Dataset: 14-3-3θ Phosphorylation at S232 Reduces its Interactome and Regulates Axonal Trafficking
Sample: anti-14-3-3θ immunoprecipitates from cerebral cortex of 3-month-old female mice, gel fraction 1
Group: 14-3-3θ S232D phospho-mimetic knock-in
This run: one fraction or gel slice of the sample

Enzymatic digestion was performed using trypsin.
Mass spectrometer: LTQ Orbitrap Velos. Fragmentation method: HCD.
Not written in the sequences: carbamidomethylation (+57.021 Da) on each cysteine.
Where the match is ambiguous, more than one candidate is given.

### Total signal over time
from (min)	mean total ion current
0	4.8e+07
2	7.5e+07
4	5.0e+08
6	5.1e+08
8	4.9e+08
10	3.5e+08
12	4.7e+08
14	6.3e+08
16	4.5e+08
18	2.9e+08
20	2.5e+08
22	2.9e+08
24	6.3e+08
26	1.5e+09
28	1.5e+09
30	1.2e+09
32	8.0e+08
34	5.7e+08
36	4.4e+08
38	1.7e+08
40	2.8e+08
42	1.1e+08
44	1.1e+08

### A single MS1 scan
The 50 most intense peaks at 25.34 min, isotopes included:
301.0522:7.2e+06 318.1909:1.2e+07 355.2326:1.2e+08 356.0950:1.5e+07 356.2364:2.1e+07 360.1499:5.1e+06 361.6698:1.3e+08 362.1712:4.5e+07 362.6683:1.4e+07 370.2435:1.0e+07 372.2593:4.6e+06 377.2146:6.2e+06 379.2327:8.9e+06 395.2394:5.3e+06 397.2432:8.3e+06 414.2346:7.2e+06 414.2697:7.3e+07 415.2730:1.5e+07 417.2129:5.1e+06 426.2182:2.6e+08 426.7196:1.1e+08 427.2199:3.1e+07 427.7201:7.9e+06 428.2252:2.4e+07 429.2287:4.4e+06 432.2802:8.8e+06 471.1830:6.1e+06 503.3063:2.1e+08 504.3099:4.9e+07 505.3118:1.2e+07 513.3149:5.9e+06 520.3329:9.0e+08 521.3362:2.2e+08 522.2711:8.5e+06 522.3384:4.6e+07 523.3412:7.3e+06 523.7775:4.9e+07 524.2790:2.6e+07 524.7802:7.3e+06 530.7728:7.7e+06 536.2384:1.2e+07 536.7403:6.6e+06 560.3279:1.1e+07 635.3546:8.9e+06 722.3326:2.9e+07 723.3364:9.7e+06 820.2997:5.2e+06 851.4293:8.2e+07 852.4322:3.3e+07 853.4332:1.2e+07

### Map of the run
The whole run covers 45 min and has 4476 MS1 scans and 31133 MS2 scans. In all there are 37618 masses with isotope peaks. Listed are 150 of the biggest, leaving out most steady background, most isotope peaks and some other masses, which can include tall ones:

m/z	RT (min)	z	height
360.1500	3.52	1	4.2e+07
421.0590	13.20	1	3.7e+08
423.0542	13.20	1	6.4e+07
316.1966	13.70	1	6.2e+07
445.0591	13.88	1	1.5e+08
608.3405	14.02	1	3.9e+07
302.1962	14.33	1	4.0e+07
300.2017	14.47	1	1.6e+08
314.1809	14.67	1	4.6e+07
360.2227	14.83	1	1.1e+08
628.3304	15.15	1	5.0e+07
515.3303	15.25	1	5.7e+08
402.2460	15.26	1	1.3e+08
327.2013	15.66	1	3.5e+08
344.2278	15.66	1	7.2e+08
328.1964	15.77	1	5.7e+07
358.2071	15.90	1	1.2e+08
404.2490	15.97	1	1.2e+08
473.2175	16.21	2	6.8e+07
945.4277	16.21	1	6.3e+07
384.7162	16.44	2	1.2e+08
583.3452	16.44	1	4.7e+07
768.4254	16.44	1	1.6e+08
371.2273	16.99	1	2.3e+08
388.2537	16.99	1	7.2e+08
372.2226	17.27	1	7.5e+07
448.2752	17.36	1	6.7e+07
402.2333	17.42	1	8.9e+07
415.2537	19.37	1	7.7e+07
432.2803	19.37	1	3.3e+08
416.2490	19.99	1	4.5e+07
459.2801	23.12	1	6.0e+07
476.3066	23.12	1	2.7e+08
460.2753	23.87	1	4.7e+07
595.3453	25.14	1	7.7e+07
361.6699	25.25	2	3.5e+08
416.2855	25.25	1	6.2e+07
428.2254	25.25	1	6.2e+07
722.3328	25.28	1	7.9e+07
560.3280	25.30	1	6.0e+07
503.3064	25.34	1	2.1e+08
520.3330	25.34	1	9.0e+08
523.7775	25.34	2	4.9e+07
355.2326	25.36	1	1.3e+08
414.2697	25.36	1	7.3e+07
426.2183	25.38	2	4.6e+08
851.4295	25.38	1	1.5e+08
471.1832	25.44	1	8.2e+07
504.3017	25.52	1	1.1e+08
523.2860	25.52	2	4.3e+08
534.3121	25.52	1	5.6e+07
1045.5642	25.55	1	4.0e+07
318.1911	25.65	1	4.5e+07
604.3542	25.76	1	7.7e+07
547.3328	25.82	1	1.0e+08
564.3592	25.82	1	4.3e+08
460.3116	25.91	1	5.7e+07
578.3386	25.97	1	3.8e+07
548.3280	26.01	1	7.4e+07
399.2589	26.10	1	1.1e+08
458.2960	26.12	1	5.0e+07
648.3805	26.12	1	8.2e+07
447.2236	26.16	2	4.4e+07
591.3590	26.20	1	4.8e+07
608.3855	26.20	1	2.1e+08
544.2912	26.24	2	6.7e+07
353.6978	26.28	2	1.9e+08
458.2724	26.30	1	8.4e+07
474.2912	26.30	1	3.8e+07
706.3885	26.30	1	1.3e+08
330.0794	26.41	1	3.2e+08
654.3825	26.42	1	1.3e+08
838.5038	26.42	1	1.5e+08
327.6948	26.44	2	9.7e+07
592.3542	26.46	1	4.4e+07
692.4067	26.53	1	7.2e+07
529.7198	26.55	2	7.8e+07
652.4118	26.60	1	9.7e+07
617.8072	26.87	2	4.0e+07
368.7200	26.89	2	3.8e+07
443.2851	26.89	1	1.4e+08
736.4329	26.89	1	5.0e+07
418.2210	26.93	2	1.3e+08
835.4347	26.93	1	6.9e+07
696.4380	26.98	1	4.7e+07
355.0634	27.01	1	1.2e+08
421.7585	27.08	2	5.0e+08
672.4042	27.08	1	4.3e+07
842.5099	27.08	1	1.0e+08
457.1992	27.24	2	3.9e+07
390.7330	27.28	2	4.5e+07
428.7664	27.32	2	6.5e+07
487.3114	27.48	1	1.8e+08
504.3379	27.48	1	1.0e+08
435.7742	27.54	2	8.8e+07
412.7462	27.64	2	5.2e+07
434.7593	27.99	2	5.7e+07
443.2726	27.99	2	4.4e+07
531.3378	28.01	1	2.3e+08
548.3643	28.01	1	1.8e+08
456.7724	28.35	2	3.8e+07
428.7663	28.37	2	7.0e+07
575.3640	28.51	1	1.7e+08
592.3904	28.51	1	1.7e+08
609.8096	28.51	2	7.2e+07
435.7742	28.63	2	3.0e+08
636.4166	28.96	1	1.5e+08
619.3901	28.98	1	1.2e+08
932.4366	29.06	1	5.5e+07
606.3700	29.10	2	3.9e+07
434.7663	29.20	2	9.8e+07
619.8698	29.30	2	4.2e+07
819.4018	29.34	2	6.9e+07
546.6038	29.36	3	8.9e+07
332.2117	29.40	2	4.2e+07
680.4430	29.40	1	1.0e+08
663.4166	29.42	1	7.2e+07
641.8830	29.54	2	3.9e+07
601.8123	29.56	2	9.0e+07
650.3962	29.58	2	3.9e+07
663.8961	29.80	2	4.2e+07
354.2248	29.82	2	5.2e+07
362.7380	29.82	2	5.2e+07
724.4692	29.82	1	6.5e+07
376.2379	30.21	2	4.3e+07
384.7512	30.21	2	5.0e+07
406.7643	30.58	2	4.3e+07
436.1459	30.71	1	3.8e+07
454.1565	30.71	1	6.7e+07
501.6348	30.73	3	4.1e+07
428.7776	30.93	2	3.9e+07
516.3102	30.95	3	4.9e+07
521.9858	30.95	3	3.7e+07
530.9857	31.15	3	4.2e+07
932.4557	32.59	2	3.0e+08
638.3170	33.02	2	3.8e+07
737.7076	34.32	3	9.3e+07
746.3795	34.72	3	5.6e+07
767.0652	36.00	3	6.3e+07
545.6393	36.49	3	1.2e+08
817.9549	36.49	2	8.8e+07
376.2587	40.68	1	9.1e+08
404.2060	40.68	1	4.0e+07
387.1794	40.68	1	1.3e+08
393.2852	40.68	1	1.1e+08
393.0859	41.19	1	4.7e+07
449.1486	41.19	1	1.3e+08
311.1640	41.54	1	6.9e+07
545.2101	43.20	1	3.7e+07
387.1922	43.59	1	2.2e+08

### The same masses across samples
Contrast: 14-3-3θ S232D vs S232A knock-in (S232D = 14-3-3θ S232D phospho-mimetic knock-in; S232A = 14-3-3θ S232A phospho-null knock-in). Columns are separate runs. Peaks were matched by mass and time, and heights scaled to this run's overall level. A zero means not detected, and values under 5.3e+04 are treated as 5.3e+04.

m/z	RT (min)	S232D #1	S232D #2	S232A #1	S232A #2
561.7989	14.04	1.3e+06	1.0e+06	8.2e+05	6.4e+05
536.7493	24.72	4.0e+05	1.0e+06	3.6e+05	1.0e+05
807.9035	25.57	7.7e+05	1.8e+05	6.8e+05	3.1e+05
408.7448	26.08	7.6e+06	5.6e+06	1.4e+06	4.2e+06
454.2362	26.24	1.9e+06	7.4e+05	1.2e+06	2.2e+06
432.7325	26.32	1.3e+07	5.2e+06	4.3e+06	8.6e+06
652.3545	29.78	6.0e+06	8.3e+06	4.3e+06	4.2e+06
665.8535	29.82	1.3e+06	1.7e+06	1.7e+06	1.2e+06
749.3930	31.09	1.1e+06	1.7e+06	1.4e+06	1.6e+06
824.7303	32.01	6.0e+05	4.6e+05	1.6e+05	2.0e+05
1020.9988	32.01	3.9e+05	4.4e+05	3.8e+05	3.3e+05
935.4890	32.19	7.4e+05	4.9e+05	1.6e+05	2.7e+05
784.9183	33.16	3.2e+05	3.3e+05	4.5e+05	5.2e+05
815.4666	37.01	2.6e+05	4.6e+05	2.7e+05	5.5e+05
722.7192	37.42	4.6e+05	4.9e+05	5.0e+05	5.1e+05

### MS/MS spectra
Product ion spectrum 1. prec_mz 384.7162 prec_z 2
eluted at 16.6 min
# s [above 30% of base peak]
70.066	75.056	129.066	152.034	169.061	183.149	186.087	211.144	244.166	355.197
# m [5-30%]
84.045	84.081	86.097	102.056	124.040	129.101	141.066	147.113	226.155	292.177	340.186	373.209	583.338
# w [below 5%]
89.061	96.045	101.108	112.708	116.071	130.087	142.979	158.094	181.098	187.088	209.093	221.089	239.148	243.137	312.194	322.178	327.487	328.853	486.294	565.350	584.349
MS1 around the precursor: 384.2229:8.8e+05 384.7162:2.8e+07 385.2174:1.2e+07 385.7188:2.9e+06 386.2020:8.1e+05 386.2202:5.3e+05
Likeliest peptide: GQPLEPK, probability 99%
Ions assigned:
y1	147.113
y2	244.166
y3	373.209
y4	486.294
y5 2+	292.177
b2	186.087
y1-H2O	129.101
y1-NH3	130.087
y2-H2O	226.155
y3-H2O	355.197
b2-NH3	169.061
a2	158.094
PL-CO internal	183.149
PL internal	211.144
PLE-H2O internal	322.178
PLE internal	340.186
immonium P	70.066
immonium E-H2O	84.045
immonium K-NH3	84.081
immonium L/I	86.097
immonium K	101.108
immonium E	102.056
b2 iso1	187.088

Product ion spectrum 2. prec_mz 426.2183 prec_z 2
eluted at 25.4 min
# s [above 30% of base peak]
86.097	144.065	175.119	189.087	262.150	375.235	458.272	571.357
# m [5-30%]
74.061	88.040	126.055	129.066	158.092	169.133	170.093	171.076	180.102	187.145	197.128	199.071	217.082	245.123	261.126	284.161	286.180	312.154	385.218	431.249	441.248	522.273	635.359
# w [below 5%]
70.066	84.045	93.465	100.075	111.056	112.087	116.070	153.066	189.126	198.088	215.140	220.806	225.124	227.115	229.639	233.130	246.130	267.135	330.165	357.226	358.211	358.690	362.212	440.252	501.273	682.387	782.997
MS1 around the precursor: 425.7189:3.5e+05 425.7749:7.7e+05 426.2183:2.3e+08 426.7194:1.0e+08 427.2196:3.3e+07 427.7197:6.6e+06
Likeliest peptide: DTLM[+15.9949]ISR, probability 99%
Ions assigned:
y1	175.119
y2	262.150
y3	375.235
y4	522.273
y5	635.359
b2	217.082
b3	330.165
y1-NH3	158.092
y2-NH3	245.123
y3-H2O	357.226
y3-NH3	358.211
y4-CH4SO	458.272
y5-CH4SO	571.357
b2-H2O	199.071
b3-H2O	312.154
a1	88.040
a2	189.087
TL-CO internal	187.145
TL-H2O internal	197.128
TL internal	215.140
LM[+15.9949]-CO internal	233.130
LM[+15.9949] internal	261.126
immonium T	74.061
immonium L/I	86.097
immonium R-NH3	112.087

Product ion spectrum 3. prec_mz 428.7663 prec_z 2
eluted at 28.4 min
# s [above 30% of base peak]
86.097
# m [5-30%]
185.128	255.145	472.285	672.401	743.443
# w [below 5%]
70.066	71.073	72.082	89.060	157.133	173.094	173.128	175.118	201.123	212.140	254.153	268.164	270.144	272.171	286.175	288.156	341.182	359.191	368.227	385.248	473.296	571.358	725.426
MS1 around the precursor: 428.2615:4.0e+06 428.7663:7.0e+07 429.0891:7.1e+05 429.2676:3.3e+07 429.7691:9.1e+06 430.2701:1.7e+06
Likeliest peptide: VTIASLPR, probability 95%
From: Inositol 1,4,5-triphosphate receptor associated 2 (Irag2, Q60664)
Ions assigned:
y1	175.118
y2	272.171
b2	201.123
b4	385.248
b5	472.285
y2-NH3	255.145
y3-NH3	368.227
a2	173.128
IA-CO internal	157.133
IA internal	185.128
TIA-H2O internal	268.164
TIA internal	286.175
immonium P	70.066
immonium V	72.082
immonium L/I	86.097

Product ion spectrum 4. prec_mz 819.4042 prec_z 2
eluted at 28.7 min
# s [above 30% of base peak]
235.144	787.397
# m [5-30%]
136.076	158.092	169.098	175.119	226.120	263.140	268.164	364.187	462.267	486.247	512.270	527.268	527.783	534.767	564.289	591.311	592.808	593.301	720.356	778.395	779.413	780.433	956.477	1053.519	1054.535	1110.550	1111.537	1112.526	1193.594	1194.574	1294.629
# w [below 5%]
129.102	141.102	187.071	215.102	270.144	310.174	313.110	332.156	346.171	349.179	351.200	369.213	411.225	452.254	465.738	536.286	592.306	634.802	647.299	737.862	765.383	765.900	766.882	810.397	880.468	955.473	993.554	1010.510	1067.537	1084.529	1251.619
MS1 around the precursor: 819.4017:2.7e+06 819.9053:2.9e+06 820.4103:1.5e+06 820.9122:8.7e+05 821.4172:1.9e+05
Likeliest peptide: VYTM[+15.9949]GPPREELSSR, probability 99%
Ions assigned:
y1	175.119
y3	349.179
y4	462.267
y5	591.311
y6	720.356
y10 2+	564.289
b2	263.140
b3	364.187
y1-NH3	158.092
y3-NH3	332.156
y8-NH3	956.477
y9-NH3	1053.519
y9-NH3 2+	527.268
y10-NH3	1110.550
b3-H2O	346.171
a2	235.144
precursor-CH4SO 2+	787.397
precursor-H2O 2+	810.397
immonium Y	136.076

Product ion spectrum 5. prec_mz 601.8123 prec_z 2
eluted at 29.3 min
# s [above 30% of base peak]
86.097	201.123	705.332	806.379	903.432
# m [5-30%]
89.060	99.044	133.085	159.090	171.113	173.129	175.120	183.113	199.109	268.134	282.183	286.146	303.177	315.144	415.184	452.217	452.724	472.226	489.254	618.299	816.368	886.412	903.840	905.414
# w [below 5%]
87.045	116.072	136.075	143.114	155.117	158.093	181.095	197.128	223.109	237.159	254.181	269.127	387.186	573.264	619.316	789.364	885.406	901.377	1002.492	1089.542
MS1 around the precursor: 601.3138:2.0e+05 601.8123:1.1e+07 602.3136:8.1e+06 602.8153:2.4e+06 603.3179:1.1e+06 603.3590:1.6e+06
Likeliest peptide: LSVPTSEWQR, probability 99%
Ions assigned:
y1	175.120
y2	303.177
y3	489.254
y4	618.299
y5	705.332
y6	806.379
y7	903.432
y7 2+	452.217
y8	1002.492
y9	1089.542
b2	201.123
y1-NH3	158.093
y3-NH3	472.226
y7-NH3	886.412
b2-H2O	183.113
b3-H2O	282.183
a2	173.129
PT-CO internal	171.113
PT-H2O internal	181.095
VP internal	197.128
PT internal	199.109
WQ internal	315.144
PTSE internal	415.184
immonium L/I	86.097
immonium W	159.090

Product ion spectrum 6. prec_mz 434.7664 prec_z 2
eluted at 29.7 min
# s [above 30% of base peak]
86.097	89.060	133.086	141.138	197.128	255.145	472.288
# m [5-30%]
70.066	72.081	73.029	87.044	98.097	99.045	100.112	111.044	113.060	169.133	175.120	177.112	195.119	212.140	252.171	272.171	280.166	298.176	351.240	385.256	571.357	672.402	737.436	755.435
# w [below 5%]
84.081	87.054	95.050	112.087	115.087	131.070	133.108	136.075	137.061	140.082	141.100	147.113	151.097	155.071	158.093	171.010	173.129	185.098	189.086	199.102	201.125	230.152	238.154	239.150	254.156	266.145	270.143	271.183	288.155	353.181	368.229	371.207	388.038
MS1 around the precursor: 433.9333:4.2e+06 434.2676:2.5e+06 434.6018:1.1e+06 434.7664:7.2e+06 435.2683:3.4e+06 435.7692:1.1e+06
Likeliest peptide: LSPVISPR, probability 80% / LSPVSIPR, probability 20%
The peaks leave doubt about the order of one residue pair.
From: Phosphodiesterase (Pde4d, F6QFD1), if the peptide is right
Ions assigned (top candidate):
y1	175.120
y2	272.171
y4	472.288
y5	571.357
y7	755.435
b2	201.125
b3	298.176
y1-NH3	158.093
y2-NH3	255.145
y7-H2O	737.436
b3-H2O	280.166
a2	173.129
immonium P	70.066
immonium V	72.081
immonium L/I	86.097
immonium R-NH3	112.087

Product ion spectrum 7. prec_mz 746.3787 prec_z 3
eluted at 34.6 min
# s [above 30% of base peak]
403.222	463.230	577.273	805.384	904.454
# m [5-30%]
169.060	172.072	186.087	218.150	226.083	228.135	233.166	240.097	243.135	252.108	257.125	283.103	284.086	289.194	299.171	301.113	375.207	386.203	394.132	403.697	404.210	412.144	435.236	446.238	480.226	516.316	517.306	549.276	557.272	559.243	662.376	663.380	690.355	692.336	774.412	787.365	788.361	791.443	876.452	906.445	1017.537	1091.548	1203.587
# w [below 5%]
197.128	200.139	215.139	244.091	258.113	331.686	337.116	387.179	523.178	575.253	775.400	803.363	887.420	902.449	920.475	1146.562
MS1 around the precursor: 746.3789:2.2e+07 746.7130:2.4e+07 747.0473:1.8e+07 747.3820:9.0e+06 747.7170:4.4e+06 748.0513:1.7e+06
Likeliest peptide: [+26.0157]-LGEHNIDVLEGNEQFINAAK, probability 85%
From: Trypsin (P00761, Sus scrofa), a common contaminant
Ions assigned:
y2	218.150
y5	516.316
y6	663.380
y7	791.443
y8	920.475
y10	1091.548
b2	197.128
b4	463.230
b5	577.273
b6	690.355
b7	805.384
b8	904.454
b9	1017.537
b10	1146.562
b11	1203.587
y2-H2O	200.139
y4-NH3	386.203
y7-NH3	774.412
b7-H2O	787.365
b7-NH3	788.361
b8-NH3	887.420
a4	435.236
a5	549.276
a8	876.452
GN internal	172.072
NA internal	186.087
LE-CO internal	215.139
NE-H2O internal	226.083
NI internal	228.135
LE internal	243.135
NE internal	244.091
HN internal	252.108
NAA internal	257.125
EGN-H2O internal	283.103
INA internal	299.171
EGN internal	301.113
FINA internal	446.238

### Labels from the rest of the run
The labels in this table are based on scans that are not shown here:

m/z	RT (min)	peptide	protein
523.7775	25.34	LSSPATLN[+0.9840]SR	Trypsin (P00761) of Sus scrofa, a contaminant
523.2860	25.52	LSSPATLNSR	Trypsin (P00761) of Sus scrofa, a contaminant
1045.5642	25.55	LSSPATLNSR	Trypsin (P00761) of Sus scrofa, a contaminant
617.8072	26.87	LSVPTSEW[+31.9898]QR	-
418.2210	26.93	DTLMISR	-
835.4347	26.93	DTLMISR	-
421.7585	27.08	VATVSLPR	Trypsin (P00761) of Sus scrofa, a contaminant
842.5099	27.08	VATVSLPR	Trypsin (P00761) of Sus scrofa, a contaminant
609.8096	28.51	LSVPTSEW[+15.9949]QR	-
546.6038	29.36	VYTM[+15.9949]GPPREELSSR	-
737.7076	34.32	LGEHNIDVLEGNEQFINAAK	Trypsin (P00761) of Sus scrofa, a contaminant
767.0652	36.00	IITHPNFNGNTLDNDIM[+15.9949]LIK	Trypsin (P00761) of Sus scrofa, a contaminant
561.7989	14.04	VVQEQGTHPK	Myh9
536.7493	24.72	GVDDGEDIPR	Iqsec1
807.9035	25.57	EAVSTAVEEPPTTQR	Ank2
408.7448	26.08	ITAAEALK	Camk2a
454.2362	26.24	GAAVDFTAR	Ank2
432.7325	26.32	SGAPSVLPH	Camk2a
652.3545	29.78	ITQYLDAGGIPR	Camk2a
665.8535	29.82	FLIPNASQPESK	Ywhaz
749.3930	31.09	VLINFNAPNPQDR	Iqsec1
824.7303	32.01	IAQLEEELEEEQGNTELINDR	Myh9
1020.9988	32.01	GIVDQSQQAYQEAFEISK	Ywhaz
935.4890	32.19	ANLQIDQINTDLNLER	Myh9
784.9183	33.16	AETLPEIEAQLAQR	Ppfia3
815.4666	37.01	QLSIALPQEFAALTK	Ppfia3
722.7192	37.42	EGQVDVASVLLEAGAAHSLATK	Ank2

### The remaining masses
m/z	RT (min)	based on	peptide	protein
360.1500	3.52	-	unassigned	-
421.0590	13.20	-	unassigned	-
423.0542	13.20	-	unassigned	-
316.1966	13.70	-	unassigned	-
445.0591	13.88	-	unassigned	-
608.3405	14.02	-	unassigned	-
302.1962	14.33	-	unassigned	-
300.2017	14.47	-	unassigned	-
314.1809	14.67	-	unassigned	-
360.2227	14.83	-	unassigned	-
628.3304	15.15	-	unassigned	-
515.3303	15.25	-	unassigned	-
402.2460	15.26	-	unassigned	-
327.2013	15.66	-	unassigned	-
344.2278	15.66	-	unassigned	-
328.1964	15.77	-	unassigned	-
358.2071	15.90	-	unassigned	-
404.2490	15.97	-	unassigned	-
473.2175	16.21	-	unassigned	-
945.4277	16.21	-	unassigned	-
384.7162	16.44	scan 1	GQPLEPK	-
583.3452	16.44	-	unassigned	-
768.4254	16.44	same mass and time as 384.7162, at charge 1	GQPLEPK	-
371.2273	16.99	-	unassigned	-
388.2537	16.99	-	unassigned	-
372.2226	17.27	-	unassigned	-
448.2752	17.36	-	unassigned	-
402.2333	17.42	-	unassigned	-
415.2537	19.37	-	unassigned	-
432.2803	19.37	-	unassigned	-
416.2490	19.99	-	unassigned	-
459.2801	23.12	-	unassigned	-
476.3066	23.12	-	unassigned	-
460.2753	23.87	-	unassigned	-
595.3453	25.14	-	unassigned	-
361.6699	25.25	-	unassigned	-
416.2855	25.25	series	probably a PEG-type polymer or detergent, in a series 44.026 Da apart in neutral mass	-
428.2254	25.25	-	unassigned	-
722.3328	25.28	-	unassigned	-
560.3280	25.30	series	probably a PEG-type polymer or detergent, in a series 44.026 Da apart in neutral mass	-
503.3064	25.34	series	probably a PEG-type polymer or detergent, in a series 44.026 Da apart in neutral mass	-
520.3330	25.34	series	probably a PEG-type polymer or detergent, in a series 44.026 Da apart in neutral mass	-
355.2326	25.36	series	probably a PEG-type polymer or detergent, in a series 44.026 Da apart in neutral mass	-
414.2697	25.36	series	probably a PEG-type polymer or detergent, in a series 44.026 Da apart in neutral mass	-
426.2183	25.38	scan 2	DTLM[+15.9949]ISR	-
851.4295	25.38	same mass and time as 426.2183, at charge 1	DTLM[+15.9949]ISR	-
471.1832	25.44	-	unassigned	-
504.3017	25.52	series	probably a PEG-type polymer or detergent, in a series 44.026 Da apart in neutral mass	-
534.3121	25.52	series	probably a PEG-type polymer or detergent, in a series 44.026 Da apart in neutral mass	-
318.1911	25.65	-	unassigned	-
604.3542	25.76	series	probably a PEG-type polymer or detergent, in a series 44.026 Da apart in neutral mass	-
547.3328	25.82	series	probably a PEG-type polymer or detergent, in a series 44.026 Da apart in neutral mass	-
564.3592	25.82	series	probably a PEG-type polymer or detergent, in a series 44.026 Da apart in neutral mass	-
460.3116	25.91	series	probably a PEG-type polymer or detergent, in a series 44.026 Da apart in neutral mass	-
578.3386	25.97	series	probably a PEG-type polymer or detergent, in a series 44.026 Da apart in neutral mass	-
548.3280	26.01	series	probably a PEG-type polymer or detergent, in a series 44.026 Da apart in neutral mass	-
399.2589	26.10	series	probably a PEG-type polymer or detergent, in a series 44.026 Da apart in neutral mass	-
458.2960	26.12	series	probably a PEG-type polymer or detergent, in a series 44.026 Da apart in neutral mass	-
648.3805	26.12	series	probably a PEG-type polymer or detergent, in a series 44.026 Da apart in neutral mass	-
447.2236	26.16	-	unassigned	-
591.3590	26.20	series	probably a PEG-type polymer or detergent, in a series 44.026 Da apart in neutral mass	-
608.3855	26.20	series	probably a PEG-type polymer or detergent, in a series 44.026 Da apart in neutral mass	-
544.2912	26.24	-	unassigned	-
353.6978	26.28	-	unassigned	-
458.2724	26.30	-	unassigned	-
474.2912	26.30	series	probably a PEG-type polymer or detergent, in a series 44.026 Da apart in neutral mass	-
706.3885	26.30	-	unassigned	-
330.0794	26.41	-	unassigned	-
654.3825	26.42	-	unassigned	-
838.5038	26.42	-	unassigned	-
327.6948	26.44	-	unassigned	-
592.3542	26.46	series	probably a PEG-type polymer or detergent, in a series 44.026 Da apart in neutral mass	-
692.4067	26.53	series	probably a PEG-type polymer or detergent, in a series 44.026 Da apart in neutral mass	-
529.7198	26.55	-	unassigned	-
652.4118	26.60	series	probably a PEG-type polymer or detergent, in a series 44.026 Da apart in neutral mass	-
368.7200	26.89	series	probably a PEG-type polymer or detergent, in a series 44.026 Da apart in neutral mass	-
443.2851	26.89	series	probably a PEG-type polymer or detergent, in a series 44.026 Da apart in neutral mass	-
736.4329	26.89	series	probably a PEG-type polymer or detergent, in a series 44.026 Da apart in neutral mass	-
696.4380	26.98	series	probably a PEG-type polymer or detergent, in a series 44.026 Da apart in neutral mass	-
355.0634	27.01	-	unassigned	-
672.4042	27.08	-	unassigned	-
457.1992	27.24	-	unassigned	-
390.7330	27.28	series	probably a PEG-type polymer or detergent, in a series 44.026 Da apart in neutral mass	-
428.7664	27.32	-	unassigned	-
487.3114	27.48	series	probably a PEG-type polymer or detergent, in a series 44.026 Da apart in neutral mass	-
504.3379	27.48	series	probably a PEG-type polymer or detergent, in a series 44.026 Da apart in neutral mass	-
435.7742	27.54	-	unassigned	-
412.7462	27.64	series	probably a PEG-type polymer or detergent, in a series 44.026 Da apart in neutral mass	-
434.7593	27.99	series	probably a PEG-type polymer or detergent, in a series 44.026 Da apart in neutral mass	-
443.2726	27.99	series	probably a PEG-type polymer or detergent, in a series 44.026 Da apart in neutral mass	-
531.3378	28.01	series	probably a PEG-type polymer or detergent, in a series 44.026 Da apart in neutral mass	-
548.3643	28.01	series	probably a PEG-type polymer or detergent, in a series 44.026 Da apart in neutral mass	-
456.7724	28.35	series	probably a PEG-type polymer or detergent, in a series 44.026 Da apart in neutral mass	-
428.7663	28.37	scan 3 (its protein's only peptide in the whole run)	VTIASLPR	Irag2 (rests on one peptide)
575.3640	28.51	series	probably a PEG-type polymer or detergent, in a series 44.026 Da apart in neutral mass	-
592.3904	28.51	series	probably a PEG-type polymer or detergent, in a series 44.026 Da apart in neutral mass	-
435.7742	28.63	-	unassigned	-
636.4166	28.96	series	probably a PEG-type polymer or detergent, in a series 44.026 Da apart in neutral mass	-
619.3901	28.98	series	probably a PEG-type polymer or detergent, in a series 44.026 Da apart in neutral mass	-
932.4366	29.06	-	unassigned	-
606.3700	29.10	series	probably a PEG-type polymer or detergent, in a series 44.026 Da apart in neutral mass	-
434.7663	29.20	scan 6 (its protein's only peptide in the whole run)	LSPVISPR (uncertain)	Pde4d, if the peptide is right (rests on one peptide)
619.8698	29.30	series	probably a PEG-type polymer or detergent, in a series 44.026 Da apart in neutral mass	-
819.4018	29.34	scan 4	VYTM[+15.9949]GPPREELSSR	-
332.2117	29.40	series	probably a PEG-type polymer or detergent, in a series 44.026 Da apart in neutral mass	-
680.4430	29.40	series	probably a PEG-type polymer or detergent, in a series 44.026 Da apart in neutral mass	-
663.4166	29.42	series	probably a PEG-type polymer or detergent, in a series 44.026 Da apart in neutral mass	-
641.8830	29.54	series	probably a PEG-type polymer or detergent, in a series 44.026 Da apart in neutral mass	-
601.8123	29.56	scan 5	LSVPTSEWQR	-
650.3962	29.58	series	probably a PEG-type polymer or detergent, in a series 44.026 Da apart in neutral mass	-
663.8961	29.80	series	probably a PEG-type polymer or detergent, in a series 44.026 Da apart in neutral mass	-
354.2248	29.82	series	probably a PEG-type polymer or detergent, in a series 44.026 Da apart in neutral mass	-
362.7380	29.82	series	probably a PEG-type polymer or detergent, in a series 44.026 Da apart in neutral mass	-
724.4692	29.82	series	probably a PEG-type polymer or detergent, in a series 44.026 Da apart in neutral mass	-
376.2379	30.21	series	probably a PEG-type polymer or detergent, in a series 44.026 Da apart in neutral mass	-
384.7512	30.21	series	probably a PEG-type polymer or detergent, in a series 44.026 Da apart in neutral mass	-
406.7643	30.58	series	probably a PEG-type polymer or detergent, in a series 44.026 Da apart in neutral mass	-
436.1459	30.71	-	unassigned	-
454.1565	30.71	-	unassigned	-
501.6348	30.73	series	probably a PEG-type polymer or detergent, in a series 44.026 Da apart in neutral mass	-
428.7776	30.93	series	probably a PEG-type polymer or detergent, in a series 44.026 Da apart in neutral mass	-
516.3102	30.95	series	probably a PEG-type polymer or detergent, in a series 44.026 Da apart in neutral mass	-
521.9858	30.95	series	probably a PEG-type polymer or detergent, in a series 44.026 Da apart in neutral mass	-
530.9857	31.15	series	probably a PEG-type polymer or detergent, in a series 44.026 Da apart in neutral mass	-
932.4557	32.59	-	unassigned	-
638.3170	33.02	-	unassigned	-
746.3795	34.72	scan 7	[+26.0157]-LGEHNIDVLEGNEQFINAAK	Trypsin (P00761) of Sus scrofa, a contaminant
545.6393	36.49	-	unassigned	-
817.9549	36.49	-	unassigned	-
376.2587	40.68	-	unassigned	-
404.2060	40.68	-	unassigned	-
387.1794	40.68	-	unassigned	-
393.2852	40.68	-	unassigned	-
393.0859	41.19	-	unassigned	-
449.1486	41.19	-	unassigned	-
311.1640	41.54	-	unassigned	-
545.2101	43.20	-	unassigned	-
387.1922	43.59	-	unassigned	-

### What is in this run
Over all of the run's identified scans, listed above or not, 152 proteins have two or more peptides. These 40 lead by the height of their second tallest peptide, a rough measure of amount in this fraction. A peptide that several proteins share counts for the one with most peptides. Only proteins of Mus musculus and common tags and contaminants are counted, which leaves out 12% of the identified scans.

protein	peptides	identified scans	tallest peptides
Trypsin (P00761, Sus scrofa), a common contaminant	21	136	5.0e+08 4.3e+08 9.3e+07
Keratin, type II cytoskeletal 1 (KRT1, P04264, Homo sapiens), a common contaminant	24	67	8.3e+06 8.2e+06 5.4e+06
SRC kinase signaling inhibitor 1 (Srcin1, Q9QWI6)	72	216	9.6e+06 7.7e+06 6.9e+06
Spectrin beta chain, non-erythrocytic 1 (Sptbn1, Q62261)	70	172	2.6e+07 7.7e+06 5.0e+06
Calcium/calmodulin-dependent protein kinase type II subunit alpha (Camk2a, P11798)	20	68	1.3e+07 7.6e+06 6.4e+06
Sodium/potassium-transporting ATPase subunit alpha-3 (Atp1a3, Q6PIC6)	34	103	1.1e+07 6.9e+06 3.6e+06
Heat shock cognate 71 kDa protein (Hspa8, P63017)	28	95	7.9e+06 5.7e+06 3.5e+06
Myosin-10 (Myh10, Q61879)	79	202	1.4e+07 5.2e+06 4.4e+06
Spectrin alpha chain, non-erythrocytic 1 (Sptan1, P16546)	87	220	5.9e+06 4.5e+06 4.0e+06
Clathrin heavy chain 1 (Cltc, Q68FD5)	30	73	5.9e+06 4.5e+06 3.3e+06
14-3-3 protein theta (Ywhaq, P68254)	8	20	5.3e+06 4.2e+06 3.3e+06
Immunoglobulin heavy constant gamma 2B (Ighg2b, P01867)	11	36	1.4e+07 3.9e+06 2.9e+06
Dihydropyrimidinase-related protein 2 (Dpysl2, O08553)	22	65	3.8e+06 3.7e+06 3.2e+06
Disintegrin and metalloproteinase domain-containing protein 22 (Adam22, Q9R1V6)	18	49	4.7e+06 3.5e+06 3.0e+06
Leucine-rich glioma-inactivated protein 1 (Lgi1, Q9JIA1)	17	45	5.5e+06 3.5e+06 3.4e+06
Spectrin beta chain (Sptbn2, Q68FG2)	37	58	4.7e+06 3.4e+06 1.6e+06
Neurofilament light polypeptide (Nefl, P08551)	27	46	3.7e+06 3.2e+06 3.0e+06
Keratin, type I cytoskeletal 10 (KRT10, P13645, Homo sapiens), a common contaminant	12	30	1.1e+08 2.9e+06 2.5e+06
Keratin, type II cytoskeletal 2 epidermal (KRT2, P35908, Homo sapiens), a common contaminant	16	26	3.9e+06 2.9e+06 2.8e+06
Keratin, type I cytoskeletal 9 (KRT9, P35527, Homo sapiens), a common contaminant	16	33	3.2e+06 2.8e+06 2.5e+06
Heat shock protein HSP 90-beta (Hsp90ab1, P11499)	8	13	3.4e+06 2.8e+06 1.7e+06
Neurofilament medium polypeptide (Nefm, P08553)	19	42	3.4e+06 2.7e+06 1.8e+06
Alpha-actinin-1 (Actn1, Q7TPR4)	16	33	2.8e+06 2.7e+06 1.9e+06
Microtubule-associated protein 2 (Map2, P20357)	10	15	6.7e+06 2.6e+06 1.6e+06
Potassium/sodium hyperpolarization-activated cyclic nucleotide-gated channel 2 (Hcn2, O88703)	9	14	3.1e+06 2.4e+06 2.0e+06
Drebrin (Dbn1, Q9QXS6)	3	5	2.5e+06 2.4e+06 9.3e+05
Tubulin alpha-1A chain (Tuba1a, P68369) (or a close relative)	10	24	2.5e+06 2.2e+06 1.3e+06
Sodium/potassium-transporting ATPase subunit alpha-1 (Atp1a1, Q8VDN2)	10	15	2.2e+06 2.2e+06 2.1e+06
Ubiquitin-ribosomal protein eS31 fusion protein (Rps27a, P62983) (or a close relative)	3	5	3.6e+06 2.2e+06 4.3e+05
Unconventional myosin-Va (Myo5a, Q99104)	22	39	4.3e+06 2.1e+06 1.7e+06
Myelin proteolipid protein (Plp1, P60202)	3	11	2.3e+06 2.1e+06 1.3e+06
Sodium/potassium-transporting ATPase subunit alpha-2 (Atp1a2, Q6PIE5)	7	7	2.6e+06 2.0e+06 5.3e+05
Actin, cytoplasmic 2 (Actg1, P63260) (or a close relative)	9	26	2.7e+06 1.9e+06 1.5e+06
Myosin-9 (Myh9, Q8VDD5)	24	40	1.9e+06 1.8e+06 1.7e+06
Cytoplasmic FMR1-interacting protein 2 (Cyfip2, Q5SQX6)	14	24	1.8e+06 1.8e+06 8.1e+05
Albumin (Alb, P07724)	7	12	3.8e+06 1.8e+06 1.3e+06
Dynamin-1 (Dnm1, P39053)	23	41	2.1e+06 1.7e+06 1.3e+06
Protein kinase C gamma type (Prkcg, P63318)	12	25	1.9e+06 1.7e+06 1.7e+06
14-3-3 protein zeta/delta (Ywhaz, P63101)	5	9	4.1e+06 1.7e+06 1.3e+06
Serine/threonine-protein kinase MARK1 (Mark1, Q8VHJ5)	16	27	2.4e+06 1.6e+06 1.2e+06

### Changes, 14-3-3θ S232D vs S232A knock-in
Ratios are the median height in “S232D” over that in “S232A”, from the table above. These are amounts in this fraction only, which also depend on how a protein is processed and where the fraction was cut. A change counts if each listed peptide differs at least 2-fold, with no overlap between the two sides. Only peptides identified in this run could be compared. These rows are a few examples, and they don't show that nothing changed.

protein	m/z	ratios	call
Myosin-9 (Myh9, Q8VDD5)	561.7989, 935.4890, 824.7303	1.6, 2.9, 2.9	not clearly different
IQ motif and SEC7 domain-containing protein 1 (Iqsec1, Q8R0S2)	749.3930, 536.7493	0.93, 3	not clearly different
Calcium/calmodulin-dependent protein kinase type II subunit alpha (Camk2a, P11798)	432.7325, 408.7448, 652.3545	1.4, 2.4, 1.7	not clearly different
14-3-3 protein zeta/delta (Ywhaz, P63101)	665.8535, 1020.9988	1, 1.2	not clearly different
Ankyrin-2 (Ank2, Q8C8R3)	454.2362, 807.9035, 722.7192	0.78, 0.96, 0.94	not clearly different
Liprin-alpha-3 (Ppfia3, P60469)	784.9183, 815.4666	0.67, 0.88	not clearly different